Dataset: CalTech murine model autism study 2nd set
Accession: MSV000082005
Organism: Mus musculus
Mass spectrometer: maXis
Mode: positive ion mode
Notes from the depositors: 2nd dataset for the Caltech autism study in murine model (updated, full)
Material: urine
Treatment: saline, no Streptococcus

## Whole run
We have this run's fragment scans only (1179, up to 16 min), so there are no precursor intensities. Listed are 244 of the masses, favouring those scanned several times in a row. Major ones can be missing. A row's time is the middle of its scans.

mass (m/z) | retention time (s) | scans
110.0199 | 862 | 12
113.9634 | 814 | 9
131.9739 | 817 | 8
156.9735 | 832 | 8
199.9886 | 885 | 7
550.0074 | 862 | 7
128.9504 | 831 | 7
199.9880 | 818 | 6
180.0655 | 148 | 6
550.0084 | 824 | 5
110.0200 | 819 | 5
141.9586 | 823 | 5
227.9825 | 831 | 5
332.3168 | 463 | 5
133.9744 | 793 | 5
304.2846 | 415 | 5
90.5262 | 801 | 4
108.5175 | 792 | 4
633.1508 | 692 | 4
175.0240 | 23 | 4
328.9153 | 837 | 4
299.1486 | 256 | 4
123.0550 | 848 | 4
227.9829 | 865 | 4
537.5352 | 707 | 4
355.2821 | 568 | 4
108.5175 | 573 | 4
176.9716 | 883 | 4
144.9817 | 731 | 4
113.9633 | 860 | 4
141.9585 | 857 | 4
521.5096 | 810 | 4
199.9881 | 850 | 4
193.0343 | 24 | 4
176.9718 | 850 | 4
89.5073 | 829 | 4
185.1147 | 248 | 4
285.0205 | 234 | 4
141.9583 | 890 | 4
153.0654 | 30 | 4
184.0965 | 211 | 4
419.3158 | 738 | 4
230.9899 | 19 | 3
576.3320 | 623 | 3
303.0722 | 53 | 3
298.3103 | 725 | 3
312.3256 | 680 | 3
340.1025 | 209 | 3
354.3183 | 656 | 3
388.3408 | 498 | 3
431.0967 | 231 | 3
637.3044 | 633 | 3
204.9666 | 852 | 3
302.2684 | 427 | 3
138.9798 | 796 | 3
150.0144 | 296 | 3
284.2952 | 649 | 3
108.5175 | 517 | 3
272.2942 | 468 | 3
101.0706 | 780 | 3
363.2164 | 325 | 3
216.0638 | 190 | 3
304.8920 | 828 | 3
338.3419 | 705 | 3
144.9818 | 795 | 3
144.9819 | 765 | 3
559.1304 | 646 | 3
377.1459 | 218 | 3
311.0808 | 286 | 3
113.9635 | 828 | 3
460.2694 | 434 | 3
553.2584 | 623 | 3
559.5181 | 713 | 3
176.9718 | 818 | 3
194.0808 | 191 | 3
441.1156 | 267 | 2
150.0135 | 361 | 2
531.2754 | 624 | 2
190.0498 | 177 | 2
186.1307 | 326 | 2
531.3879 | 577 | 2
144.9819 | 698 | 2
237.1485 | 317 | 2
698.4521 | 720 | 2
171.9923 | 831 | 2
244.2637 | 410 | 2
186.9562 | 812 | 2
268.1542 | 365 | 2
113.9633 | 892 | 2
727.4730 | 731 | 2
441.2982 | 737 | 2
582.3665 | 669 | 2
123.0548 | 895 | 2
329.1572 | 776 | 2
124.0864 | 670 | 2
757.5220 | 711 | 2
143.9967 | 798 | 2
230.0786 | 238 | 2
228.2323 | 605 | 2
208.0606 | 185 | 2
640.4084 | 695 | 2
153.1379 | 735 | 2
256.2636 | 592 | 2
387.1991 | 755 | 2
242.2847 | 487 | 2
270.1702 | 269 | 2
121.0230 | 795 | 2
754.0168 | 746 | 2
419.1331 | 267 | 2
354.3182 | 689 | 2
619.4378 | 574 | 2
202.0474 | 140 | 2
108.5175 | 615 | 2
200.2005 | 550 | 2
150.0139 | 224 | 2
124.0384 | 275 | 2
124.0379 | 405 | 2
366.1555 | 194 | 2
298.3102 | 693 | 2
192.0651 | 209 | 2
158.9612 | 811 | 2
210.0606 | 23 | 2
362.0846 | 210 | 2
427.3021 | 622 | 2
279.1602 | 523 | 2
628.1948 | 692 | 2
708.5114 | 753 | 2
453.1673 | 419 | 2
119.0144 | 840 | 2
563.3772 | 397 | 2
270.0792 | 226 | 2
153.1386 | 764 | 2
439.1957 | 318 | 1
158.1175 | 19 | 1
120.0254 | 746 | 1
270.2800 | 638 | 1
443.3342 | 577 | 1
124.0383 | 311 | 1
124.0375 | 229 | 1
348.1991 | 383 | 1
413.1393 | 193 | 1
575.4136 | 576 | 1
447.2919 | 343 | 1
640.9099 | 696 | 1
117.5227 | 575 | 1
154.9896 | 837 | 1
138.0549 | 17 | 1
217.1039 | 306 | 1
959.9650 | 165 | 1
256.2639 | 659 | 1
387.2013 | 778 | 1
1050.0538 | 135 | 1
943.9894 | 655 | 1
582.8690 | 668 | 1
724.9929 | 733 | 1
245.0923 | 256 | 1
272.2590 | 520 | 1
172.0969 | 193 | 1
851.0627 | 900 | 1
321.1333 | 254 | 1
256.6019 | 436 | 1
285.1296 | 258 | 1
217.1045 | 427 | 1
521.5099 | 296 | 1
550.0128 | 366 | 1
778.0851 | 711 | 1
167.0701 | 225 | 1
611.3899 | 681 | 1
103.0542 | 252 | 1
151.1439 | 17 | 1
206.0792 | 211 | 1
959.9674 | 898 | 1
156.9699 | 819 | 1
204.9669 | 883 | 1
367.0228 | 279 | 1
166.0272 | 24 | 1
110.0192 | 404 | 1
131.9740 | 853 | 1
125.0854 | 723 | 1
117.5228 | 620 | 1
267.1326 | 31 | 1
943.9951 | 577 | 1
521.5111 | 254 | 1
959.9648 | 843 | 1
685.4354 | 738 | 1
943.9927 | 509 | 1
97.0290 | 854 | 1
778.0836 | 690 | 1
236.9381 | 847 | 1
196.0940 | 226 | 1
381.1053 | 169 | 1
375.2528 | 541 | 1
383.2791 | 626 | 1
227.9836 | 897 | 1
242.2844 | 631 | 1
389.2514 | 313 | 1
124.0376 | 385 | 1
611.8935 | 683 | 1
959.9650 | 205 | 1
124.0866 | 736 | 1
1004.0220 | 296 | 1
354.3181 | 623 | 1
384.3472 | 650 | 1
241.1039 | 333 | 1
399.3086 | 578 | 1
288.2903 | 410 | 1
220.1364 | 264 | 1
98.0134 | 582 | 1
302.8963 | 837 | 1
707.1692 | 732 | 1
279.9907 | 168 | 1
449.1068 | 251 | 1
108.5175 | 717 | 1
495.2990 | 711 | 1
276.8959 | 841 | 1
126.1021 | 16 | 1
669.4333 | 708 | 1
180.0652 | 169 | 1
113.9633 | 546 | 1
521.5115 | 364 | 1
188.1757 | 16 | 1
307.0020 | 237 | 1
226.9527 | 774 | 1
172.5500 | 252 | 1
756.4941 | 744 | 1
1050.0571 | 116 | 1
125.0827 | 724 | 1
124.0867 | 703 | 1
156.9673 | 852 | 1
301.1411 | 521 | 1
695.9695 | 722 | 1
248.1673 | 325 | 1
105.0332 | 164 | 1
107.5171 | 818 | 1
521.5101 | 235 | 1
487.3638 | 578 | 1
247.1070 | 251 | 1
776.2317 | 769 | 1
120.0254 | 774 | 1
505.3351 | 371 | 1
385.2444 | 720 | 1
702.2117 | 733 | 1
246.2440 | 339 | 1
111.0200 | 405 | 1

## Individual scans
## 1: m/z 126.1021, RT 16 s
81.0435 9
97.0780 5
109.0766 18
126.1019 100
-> C6H12N3+; most likely C6H11N3 as [M+H]+. No structure assigned. This scan alone may not settle the call. Confidence 0.78.
Assigned peaks:
  109.0766 C6H9N2+ (NH3 lost)
  126.1019 precursor

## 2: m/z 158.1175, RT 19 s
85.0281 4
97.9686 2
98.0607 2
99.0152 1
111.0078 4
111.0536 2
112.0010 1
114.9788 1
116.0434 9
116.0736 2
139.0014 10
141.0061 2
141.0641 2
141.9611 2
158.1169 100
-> C8H16NO2+; most likely C8H15NO2 as [M+H]+. No structure assigned.

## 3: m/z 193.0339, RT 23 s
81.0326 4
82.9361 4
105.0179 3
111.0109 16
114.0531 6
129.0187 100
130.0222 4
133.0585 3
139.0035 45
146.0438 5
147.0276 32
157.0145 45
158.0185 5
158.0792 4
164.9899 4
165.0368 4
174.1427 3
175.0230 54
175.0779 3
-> Level 2: Citric acid | C6H8O7 | [M+H]+ | O=C(O)CC(O)(CC(=O)O)C(=O)O.
Assigned peaks:
  129.0187 C5H5O4+ (CH2O2 + H2O lost)
  157.0145 C6H5O5+ (2 H2O lost)
  175.0230 C6H7O6+ (H2O lost)

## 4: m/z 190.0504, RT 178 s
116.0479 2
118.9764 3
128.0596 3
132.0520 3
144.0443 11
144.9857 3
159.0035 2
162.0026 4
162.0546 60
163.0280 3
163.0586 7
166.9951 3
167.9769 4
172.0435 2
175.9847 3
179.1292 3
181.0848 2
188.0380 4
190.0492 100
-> C10H8NO3+; most likely C10H7NO3 as [M+H]+. No structure assigned. Confidence 0.92. Likely class: Quinolines and derivatives. This scan alone may not settle the call.
Assigned peaks:
  144.0443 C9H6NO+ (CH2O2 lost)
  162.0546 C9H8NO2+ (CO lost)
  190.0492 precursor

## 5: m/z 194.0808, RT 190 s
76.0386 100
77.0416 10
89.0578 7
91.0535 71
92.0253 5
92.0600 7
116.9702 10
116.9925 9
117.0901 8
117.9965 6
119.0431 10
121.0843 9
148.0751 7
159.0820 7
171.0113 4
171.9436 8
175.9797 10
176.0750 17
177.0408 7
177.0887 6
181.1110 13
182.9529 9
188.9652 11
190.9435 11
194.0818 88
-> Likely Phenylacetylglycine, O=C(O)CNC(=O)Cc1ccccc1 (C10H11NO3, [M+H]+). Confidence 0.74.
Assigned peaks:
  76.0386 C2H6NO2+ (C8H6O lost)
  91.0535 C7H7+ benzyl/tropylium
  148.0751 C9H10NO+ (CH2O2 lost)
  194.0818 precursor
Chance of each structure for C10H11NO3 [M+H]+:
  Phenylacetylglycine, O=C(O)CNC(=O)Cc1ccccc1: 74%
  none of these: 26%

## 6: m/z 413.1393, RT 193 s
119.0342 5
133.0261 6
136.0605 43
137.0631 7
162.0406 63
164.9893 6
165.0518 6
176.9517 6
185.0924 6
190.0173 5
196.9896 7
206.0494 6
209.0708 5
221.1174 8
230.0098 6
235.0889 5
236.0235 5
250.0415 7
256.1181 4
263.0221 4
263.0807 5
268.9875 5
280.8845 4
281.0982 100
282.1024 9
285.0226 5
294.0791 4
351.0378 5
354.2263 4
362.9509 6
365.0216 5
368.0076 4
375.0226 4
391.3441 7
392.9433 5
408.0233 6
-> Likely N6-Threonylcarbamoyladenosine, CC(O)C(NC(=O)Nc1ncnc2c1ncn2C1OC(CO)C(O)C1O)C(=O)O or a close isomer (C15H20N6O8, [M+H]+). Confidence 0.75. Likely class: Purine nucleosides.
Assigned peaks:
  136.0605 C4H10NO4+
  185.0924 C8H13N2O3+
  209.0708 C13H9N2O+
  250.0415 C5H8N5O7+ (C10H13NO lost)
  285.0226 C7H5N6O7+ (C8H16O lost)
Chance of each structure for C15H20N6O8 [M+H]+:
  N6-Threonylcarbamoyladenosine, CC(O)C(NC(=O)Nc1ncnc2c1ncn2C1OC(CO)C(O)C1O)C(=O)O: 43%
  CC(O)C(NC(=O)Nc1ncnc2c1ncn2C1(O)COC(CO)C1O)C(=O)O: 5%
  CC(O)C(NC(=O)Nc1ncnc2c1ncn2C1(CO)OCC(O)C1O)C(=O)O: 4%
  none of these: 48%

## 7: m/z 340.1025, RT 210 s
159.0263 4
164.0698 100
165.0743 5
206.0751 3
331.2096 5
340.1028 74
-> C15H18NO8+; most likely C15H17NO8 as [M+H]+. No structure assigned. Confidence 0.85. Likely class: Organooxygen compounds.
Assigned peaks:
  164.0698 C9H10NO2+ (C6H8O6 lost)
  340.1028 precursor
Chance of each structure for C15H17NO8 [M+H]+:
  C=CC(=O)Nc1ccc(OC2OC(C(=O)O)C(O)C(O)C2O)cc1: 20%
  none of these: 80%

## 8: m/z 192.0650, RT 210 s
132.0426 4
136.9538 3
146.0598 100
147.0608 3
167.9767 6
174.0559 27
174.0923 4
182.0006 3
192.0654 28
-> [M+H]+ of C10H9NO3; a weak lead is (2-oxo-2,3-dihydro-1H-indol-3-yl)acetic acid, O=C(O)CC1C(O)=Nc2ccccc21 or something close to it. Confidence 0.67. Likely class: Indoles and derivatives.
Assigned peaks:
  146.0598 C9H8NO+ (CH2O2 lost)
  174.0559 C10H8NO2+ (H2O lost)
  192.0654 precursor
Chance of each structure for C10H9NO3 [M+H]+:
  (2-oxo-2,3-dihydro-1H-indol-3-yl)acetic acid, O=C(O)CC1C(O)=Nc2ccccc21: 38%
  4-hydroxy-1,2-dihydroquinoline-2-carboxylic acid, O=C(O)C1C=C(O)c2ccccc2N1: 3%
  none of these: 59%

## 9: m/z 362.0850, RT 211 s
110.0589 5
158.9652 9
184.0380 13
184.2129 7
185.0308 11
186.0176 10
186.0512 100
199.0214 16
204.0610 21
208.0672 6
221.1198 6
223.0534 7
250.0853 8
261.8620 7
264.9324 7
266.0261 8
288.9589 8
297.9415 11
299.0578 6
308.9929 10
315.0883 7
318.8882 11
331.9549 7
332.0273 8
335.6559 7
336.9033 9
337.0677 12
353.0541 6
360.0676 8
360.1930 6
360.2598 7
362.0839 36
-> Elutes with scan 7, and together they fit one molecule, C15H17NO8, as [M+H]+ there and [M+Na]+ here. The ion is then C15H17NNaO8+.
Assigned peaks:
  110.0589 C4H9NNaO+
  184.0380 C9H7NNaO2+ (C6H10O6 lost)
  185.0308 C4H9O8+ (C11H8NNa lost)
  199.0214 C6H8NaO6+ (C9H9NO2 lost)
  250.0853 C14H13NNaO2+ (CH4O6 lost)
  266.0261 C9H9NNaO7+ (C6H8O lost)
  362.0839 precursor

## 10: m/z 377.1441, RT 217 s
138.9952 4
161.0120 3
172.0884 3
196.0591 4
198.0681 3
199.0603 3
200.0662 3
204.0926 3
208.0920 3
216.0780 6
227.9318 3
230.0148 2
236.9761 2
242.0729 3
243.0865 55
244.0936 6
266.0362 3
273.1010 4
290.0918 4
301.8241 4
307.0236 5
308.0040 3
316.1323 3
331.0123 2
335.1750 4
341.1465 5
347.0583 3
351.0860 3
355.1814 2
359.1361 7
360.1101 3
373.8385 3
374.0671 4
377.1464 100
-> [M+H]+ of C17H20N4O6; best candidate, uncertain: Riboflavin, Cc1cc2nc3c(=O)[nH]c(=O)nc-3n(CC(O)C(O)C(O)CO)c2cc1C. Confidence 0.61.
Assigned peaks:
  200.0662 C7H10N3O4+ (C10H11NO2 lost)
  208.0920 C6H14N3O5+ (C11H7NO lost)
  216.0780 C11H10N3O2+ (C6H11NO4 lost)
  244.0936 C9H14N3O5+ (C8H7NO lost)
  316.1323 C16H18N3O4+ (CH3NO2 lost)
  359.1361 C17H19N4O5+ (H2O lost)
  377.1464 precursor
Chance of each structure for C17H20N4O6 [M+H]+:
  Riboflavin, Cc1cc2nc3c(=O)[nH]c(=O)nc-3n(CC(O)C(O)C(O)CO)c2cc1C: 61%
  Cc1ccc2c(nc3c(=O)[nH]c(=O)nc-3n2CC(O)C(O)C(O)CO)c1C: 7%
  C=c1nc2c(c(=O)[nH]1)=Nc1cc(C)c(O)cc1N2CC(O)C(O)C(O)CO: 4%
  none of these: 28%

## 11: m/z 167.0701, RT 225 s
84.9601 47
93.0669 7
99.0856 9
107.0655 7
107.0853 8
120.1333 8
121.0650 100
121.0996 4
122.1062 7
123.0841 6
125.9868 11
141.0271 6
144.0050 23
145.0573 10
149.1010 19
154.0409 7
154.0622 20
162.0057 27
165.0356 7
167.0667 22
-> C9H11O3+; most likely C9H10O3 as [M+H]+. No structure assigned.

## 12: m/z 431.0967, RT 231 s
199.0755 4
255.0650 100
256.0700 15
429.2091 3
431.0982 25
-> C21H19O10+; most likely C21H18O10 as [M+H]+. No structure assigned. This scan alone may not settle the call. Confidence 0.84.
Assigned peaks:
  255.0650 C15H11O4+ (C6H8O6 lost)
  431.0982 precursor
Chance of each structure for C21H18O10 [M+H]+:
  daidzein-7-o-glucuronide, O=C(O)C1OC(Oc2ccc3c(=O)c(-c4ccc(O)cc4)coc3c2)C(O)C(O)C1O: 37%
  Daidzein 4'-O-glucuronide, O=C(O)C1OC(Oc2ccc(-c3coc4cc(O)ccc4c3=O)cc2)C(O)C(O)C1O: 4%
  none of these: 59%

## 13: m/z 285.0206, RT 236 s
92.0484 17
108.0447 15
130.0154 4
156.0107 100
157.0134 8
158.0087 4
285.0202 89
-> Putatively Sulfachloropyridazine (C10H9ClN4O2S, [M+H]+): c1cc(Cl)nnc1NS(=O)(=O)c1ccc(N)cc1 The spectrum does not separate it from Sulfaclozine (Nc1ccc(S(=O)(=O)Nc2cncc(Cl)n2)cc1). Compound class: Benzenoids > Benzene and substituted derivatives.
Assigned peaks:
  92.0484 C6H6N+ (C4H4ClN3O2S lost)
  108.0447 C6H6NO+ (C4H4ClN3OS lost)
  156.0107 C6H6NO2S+ (C4H4ClN3 lost)
  285.0202 precursor

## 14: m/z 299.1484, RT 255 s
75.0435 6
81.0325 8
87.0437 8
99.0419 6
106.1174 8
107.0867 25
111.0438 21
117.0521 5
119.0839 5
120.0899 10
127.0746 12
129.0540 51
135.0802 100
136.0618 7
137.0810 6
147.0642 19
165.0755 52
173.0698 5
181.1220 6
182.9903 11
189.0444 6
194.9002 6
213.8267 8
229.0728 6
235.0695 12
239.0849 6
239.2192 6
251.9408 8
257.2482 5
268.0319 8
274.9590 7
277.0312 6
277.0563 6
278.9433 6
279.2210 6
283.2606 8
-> C15H23O6+; most likely C15H22O6 as [M+H]+. No structure assigned. This scan alone may not settle the call. Confidence 0.74.
Assigned peaks:
  75.0435 C3H7O2+
  81.0325 C5H5O+
  87.0437 C4H7O2+
  107.0867 C8H11+ (C7H12O6 lost)
  111.0438 C6H7O2+ (C9H16O4 lost)
  127.0746 C7H11O2+ (C8H12O4 lost)
  129.0540 C6H9O3+ (C9H14O3 lost)
  135.0802 C9H11O+ (C6H12O5 lost)
  137.0810 C5H13O4+ (C10H10O2 lost)
  147.0642 C6H11O4+ (C9H12O2 lost)
  165.0755 C6H13O5+ (C9H10O lost)
  181.1220 C11H17O2+ (C4H6O4 lost)
  229.0728 C10H13O6+ (C5H10 lost)
Chance of each structure for C15H22O6 [M+H]+:
  Cc1ccc(C2OCC(O)C(C(O)C(O)CO)O2)cc1C: 13%
  Cc1ccc(C2OC(CO)C(O)C(C(O)CO)O2)cc1C: 6%
  Cc1ccc(C2OCC(O)C(C(O)C(O)CO)O2)c(C)c1: 4%
  none of these: 77%

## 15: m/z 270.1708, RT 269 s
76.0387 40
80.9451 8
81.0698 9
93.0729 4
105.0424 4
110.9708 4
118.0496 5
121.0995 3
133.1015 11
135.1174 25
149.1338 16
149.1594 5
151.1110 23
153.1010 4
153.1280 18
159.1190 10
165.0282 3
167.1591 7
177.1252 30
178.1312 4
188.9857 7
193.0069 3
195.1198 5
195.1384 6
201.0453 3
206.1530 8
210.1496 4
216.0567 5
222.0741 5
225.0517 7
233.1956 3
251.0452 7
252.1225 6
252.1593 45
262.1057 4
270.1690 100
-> C14H24NO4+; most likely C14H23NO4 as [M+H]+. No structure assigned. Confidence 0.83.
Assigned peaks:
  76.0387 C2H6NO2+ (C12H18O2 lost)
  81.0698 C6H9+ (C8H15NO4 lost)
  118.0496 C4H8NO3+ (C10H16O lost)
  133.1015 C10H13+ (C4H11NO4 lost)
  135.1174 C10H15+ (C4H9NO4 lost)
  149.1338 C11H17+ (C3H7NO4 lost)
  151.1110 C10H15O+ (C4H9NO3 lost)
  153.1280 C10H17O+ (C4H7NO3 lost)
  195.1384 C12H19O2+ (C2H5NO2 lost)
  206.1530 C13H20NO+ (CH2O2 + H2O lost)
  210.1496 C12H20NO2+ (C2H4O2 lost)
  252.1593 C14H22NO3+ (H2O lost)
  270.1690 precursor

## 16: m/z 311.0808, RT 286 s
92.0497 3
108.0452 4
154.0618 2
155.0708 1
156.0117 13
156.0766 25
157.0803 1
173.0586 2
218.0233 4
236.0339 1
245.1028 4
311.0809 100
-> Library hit: Sulfadimethoxine; C12H14N4O4S; [M+H]+; COc1cc(NS(=O)(=O)c2ccc(N)cc2)nc(OC)n1. The spectrum does not separate it from Sulfadoxine (COc1ncnc(NS(=O)(=O)c2ccc(N)cc2)c1OC). (Benzenoids > Benzene and substituted derivatives).
Assigned peaks:
  92.0497 C6H6N+
  108.0452 C6H6NO+
  154.0618 C6H8N3O2+ (C6H7NO2S lost)
  155.0708 C8H11O3+ (C4H4N4OS lost)
  156.0117 C6H6NO2S+ (C6H9N3O2 lost)
  156.0766 C6H10N3O2+ (C6H5NO2S lost)
  218.0233 C6H8N3O4S+ (C6H7N lost)
  245.1028 C12H13N4O2+ (H2O2S lost)
  311.0809 precursor

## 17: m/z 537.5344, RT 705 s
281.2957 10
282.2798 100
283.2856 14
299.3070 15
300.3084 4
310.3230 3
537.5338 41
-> C34H69N2O2+; most likely C34H68N2O2 as [M+H]+. No structure assigned. Confidence 0.95.
Assigned peaks:
  281.2957 C18H37N2+
  282.2798 C18H36NO+
  299.3070 C18H39N2O+
  537.5338 precursor
Chance of each structure for C34H68N2O2 [M+H]+:
  N-[2-(hexadecanoylamino)ethyl]hexadecanamide, CCCCCCCCCCCCCCCC(=O)NCCNC(=O)CCCCCCCCCCCCCCC: 56%
  none of these: 44%

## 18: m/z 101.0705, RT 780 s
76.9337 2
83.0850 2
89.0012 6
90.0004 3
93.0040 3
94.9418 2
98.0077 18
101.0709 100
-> C4H9N2O+; most likely C4H8N2O as [M+H]+. No structure assigned.

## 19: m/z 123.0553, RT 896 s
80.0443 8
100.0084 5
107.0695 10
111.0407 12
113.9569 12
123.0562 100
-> C6H7N2O+; most likely C6H6N2O as [M+H]+. No structure assigned.

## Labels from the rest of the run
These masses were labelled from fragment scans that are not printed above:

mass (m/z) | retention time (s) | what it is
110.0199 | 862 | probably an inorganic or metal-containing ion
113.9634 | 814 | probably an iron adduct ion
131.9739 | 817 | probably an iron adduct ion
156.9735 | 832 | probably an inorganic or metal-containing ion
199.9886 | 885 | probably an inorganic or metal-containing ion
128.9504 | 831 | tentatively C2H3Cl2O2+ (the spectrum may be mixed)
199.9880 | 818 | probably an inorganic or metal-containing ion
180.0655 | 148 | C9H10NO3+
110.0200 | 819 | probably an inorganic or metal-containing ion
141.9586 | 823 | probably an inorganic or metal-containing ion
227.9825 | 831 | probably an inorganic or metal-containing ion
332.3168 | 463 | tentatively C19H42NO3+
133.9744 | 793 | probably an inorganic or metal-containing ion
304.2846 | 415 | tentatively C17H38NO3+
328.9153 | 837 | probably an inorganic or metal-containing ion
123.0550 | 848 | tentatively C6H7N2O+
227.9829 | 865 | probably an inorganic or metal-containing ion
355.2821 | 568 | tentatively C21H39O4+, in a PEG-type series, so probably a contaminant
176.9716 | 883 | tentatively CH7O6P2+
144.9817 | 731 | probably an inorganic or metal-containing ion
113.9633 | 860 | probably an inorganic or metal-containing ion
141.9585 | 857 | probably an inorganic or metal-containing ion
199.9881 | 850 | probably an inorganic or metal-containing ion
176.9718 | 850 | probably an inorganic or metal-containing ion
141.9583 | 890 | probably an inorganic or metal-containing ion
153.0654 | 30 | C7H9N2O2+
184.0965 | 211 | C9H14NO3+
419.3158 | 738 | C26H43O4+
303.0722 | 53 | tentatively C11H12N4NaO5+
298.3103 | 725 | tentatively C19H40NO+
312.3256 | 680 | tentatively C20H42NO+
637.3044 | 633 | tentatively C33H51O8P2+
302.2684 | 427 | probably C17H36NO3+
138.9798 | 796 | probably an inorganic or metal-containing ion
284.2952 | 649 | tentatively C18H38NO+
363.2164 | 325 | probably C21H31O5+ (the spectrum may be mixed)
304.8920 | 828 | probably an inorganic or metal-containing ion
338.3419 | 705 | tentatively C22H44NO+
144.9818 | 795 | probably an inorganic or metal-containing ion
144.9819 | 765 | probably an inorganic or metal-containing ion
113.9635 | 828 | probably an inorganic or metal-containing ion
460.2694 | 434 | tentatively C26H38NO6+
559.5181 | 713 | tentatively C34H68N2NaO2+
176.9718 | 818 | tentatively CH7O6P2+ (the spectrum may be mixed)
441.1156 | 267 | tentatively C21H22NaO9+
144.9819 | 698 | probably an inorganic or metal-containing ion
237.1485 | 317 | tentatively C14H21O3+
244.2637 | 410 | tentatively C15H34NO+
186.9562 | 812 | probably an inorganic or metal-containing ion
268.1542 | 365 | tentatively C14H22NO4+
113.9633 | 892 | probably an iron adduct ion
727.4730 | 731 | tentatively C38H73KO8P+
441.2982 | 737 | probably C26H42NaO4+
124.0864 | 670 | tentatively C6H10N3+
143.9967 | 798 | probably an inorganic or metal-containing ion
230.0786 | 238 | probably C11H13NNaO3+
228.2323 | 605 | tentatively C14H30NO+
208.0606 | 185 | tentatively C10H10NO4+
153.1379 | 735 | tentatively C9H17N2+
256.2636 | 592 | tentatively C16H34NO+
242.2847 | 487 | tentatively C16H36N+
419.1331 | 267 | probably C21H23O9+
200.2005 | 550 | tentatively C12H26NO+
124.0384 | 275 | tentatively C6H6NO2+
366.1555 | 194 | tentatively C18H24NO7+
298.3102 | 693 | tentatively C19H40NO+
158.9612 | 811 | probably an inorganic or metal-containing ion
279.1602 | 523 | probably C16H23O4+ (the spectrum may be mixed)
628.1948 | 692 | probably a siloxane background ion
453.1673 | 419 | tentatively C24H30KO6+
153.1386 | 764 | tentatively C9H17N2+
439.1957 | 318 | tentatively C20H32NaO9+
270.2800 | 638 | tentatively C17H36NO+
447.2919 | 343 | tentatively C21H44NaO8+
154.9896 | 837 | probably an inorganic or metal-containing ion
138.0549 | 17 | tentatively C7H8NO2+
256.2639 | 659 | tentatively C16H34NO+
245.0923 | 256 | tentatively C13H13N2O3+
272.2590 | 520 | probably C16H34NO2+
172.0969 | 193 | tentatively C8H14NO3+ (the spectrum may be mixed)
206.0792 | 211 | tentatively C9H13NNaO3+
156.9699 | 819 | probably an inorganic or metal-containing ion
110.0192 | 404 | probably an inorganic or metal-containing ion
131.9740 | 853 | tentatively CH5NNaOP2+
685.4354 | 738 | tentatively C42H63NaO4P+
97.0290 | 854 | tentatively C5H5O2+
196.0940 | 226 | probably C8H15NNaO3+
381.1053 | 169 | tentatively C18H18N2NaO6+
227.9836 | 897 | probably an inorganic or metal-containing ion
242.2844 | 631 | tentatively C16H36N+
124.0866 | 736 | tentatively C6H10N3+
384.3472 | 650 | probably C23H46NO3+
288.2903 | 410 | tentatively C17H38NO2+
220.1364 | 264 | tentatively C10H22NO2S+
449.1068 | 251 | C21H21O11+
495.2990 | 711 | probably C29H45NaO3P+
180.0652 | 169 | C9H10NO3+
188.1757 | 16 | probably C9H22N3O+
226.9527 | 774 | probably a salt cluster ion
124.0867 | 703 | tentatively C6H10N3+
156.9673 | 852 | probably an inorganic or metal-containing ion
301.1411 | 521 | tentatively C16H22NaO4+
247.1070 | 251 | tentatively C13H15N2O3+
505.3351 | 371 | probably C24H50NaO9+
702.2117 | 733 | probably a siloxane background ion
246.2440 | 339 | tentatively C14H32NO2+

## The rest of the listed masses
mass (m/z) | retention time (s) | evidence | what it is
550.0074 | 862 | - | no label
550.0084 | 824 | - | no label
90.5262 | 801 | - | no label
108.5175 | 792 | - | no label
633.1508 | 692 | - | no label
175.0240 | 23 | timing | probably [M+H-H2O]+ of the molecule that gives 193.0343 (putatively Citric acid)
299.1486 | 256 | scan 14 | probably C15H22O6 [M+H]+
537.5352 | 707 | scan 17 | probably C34H68N2O2 [M+H]+
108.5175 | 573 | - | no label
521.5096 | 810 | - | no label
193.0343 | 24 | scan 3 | putatively Citric acid, C6H8O7 [M+H]+
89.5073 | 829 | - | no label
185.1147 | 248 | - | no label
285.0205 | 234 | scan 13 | putatively Sulfachloropyridazine or an isomer, C10H9ClN4O2S [M+H]+, often an added standard
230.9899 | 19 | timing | probably [M+K]+ of the molecule that gives 193.0343 (putatively Citric acid)
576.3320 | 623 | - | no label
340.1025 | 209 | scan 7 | probably C15H17NO8 [M+H]+
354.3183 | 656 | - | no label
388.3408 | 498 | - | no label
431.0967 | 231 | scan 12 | probably C21H18O10 [M+H]+
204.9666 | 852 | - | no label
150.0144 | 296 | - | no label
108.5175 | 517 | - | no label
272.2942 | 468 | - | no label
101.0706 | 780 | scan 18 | probably C4H8N2O [M+H]+
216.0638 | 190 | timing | probably [M+Na]+ of the molecule that gives 194.0808 (likely Phenylacetylglycine)
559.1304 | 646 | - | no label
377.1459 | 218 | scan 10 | tentatively Riboflavin, C17H20N4O6 [M+H]+
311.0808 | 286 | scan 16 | putatively Sulfadimethoxine or an isomer, C12H14N4O4S [M+H]+, often an added standard
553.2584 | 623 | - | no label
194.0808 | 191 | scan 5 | likely Phenylacetylglycine, C10H11NO3 [M+H]+
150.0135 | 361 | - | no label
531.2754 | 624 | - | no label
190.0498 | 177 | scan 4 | probably C10H7NO3 [M+H]+
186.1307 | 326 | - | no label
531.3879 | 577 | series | probably an ethoxylated polymer, one of a series with steps of C2H4O
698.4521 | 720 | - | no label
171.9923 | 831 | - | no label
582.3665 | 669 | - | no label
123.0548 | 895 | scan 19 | probably C6H6N2O [M+H]+
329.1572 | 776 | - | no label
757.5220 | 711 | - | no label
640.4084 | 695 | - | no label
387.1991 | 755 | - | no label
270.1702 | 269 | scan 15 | probably C14H23NO4 [M+H]+
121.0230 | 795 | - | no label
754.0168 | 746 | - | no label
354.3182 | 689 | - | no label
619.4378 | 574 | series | probably an ethoxylated polymer, one of a series with steps of C2H4O
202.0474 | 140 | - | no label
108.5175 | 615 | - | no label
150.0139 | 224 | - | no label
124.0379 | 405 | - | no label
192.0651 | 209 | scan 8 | tentatively (2-oxo-2,3-dihydro-1H-indol-3-yl)acetic acid or an isomer, C10H9NO3 [M+H]+
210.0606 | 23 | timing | probably [M+NH4]+ of the molecule that gives 193.0343 (putatively Citric acid)
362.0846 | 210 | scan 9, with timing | probably [M+Na]+ of the molecule that gives 340.1025 (C15H17NO8)
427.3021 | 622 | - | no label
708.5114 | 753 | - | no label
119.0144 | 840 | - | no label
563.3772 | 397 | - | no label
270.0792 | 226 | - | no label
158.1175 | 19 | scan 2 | probably C8H15NO2 [M+H]+
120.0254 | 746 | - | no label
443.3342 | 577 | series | probably an ethoxylated polymer, one of a series with steps of C2H4O
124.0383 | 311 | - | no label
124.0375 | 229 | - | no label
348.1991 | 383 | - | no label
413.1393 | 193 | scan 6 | likely N6-Threonylcarbamoyladenosine or an isomer, C15H20N6O8 [M+H]+
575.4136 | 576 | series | probably an ethoxylated polymer, one of a series with steps of C2H4O
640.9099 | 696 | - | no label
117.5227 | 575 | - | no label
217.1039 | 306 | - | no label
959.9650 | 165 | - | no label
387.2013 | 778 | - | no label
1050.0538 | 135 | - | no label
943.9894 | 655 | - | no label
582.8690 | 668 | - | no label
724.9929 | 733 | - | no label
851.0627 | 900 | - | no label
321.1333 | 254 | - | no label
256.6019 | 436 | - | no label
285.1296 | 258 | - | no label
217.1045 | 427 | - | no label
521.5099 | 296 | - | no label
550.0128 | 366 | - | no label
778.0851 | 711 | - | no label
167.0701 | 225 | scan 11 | probably C9H10O3 [M+H]+
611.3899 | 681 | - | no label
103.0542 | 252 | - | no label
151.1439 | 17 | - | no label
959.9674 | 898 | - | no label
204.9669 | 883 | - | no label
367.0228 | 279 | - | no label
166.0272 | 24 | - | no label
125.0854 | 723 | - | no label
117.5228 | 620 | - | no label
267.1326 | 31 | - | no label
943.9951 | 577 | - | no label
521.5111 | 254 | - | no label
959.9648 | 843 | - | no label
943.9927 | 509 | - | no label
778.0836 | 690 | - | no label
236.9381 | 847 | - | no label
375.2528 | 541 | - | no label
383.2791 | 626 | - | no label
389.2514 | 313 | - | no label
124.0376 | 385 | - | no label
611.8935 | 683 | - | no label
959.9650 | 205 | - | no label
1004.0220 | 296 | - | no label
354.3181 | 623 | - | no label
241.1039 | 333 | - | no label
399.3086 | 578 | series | probably an ethoxylated polymer, one of a series with steps of C2H4O
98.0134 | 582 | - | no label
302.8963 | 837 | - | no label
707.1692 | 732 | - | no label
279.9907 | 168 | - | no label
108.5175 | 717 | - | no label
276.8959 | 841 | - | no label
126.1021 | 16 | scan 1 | probably C6H11N3 [M+H]+
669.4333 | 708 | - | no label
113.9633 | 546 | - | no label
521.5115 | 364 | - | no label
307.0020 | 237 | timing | probably [M+Na]+ of the molecule that gives 285.0205 (putatively Sulfachloropyridazine or an isomer), often an added standard
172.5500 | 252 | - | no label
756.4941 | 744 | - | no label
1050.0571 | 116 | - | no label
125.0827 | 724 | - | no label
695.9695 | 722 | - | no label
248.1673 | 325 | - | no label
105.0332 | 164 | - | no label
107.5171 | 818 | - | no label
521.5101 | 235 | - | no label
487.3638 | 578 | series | probably an ethoxylated polymer, one of a series with steps of C2H4O
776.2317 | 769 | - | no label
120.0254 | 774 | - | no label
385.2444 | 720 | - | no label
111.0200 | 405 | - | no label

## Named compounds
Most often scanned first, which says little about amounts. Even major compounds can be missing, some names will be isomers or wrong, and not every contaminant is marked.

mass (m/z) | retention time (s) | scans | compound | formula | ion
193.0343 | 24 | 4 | putatively Citric acid | C6H8O7 | [M+H]+
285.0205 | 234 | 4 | putatively Sulfachloropyridazine or an isomer, often an added standard | C10H9ClN4O2S | [M+H]+
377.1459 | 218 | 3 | tentatively Riboflavin | C17H20N4O6 | [M+H]+
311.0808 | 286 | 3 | putatively Sulfadimethoxine or an isomer, often an added standard | C12H14N4O4S | [M+H]+
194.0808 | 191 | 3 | likely Phenylacetylglycine | C10H11NO3 | [M+H]+
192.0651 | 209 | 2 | tentatively (2-oxo-2,3-dihydro-1H-indol-3-yl)acetic acid or an isomer | C10H9NO3 | [M+H]+
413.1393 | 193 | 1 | likely N6-Threonylcarbamoyladenosine or an isomer | C15H20N6O8 | [M+H]+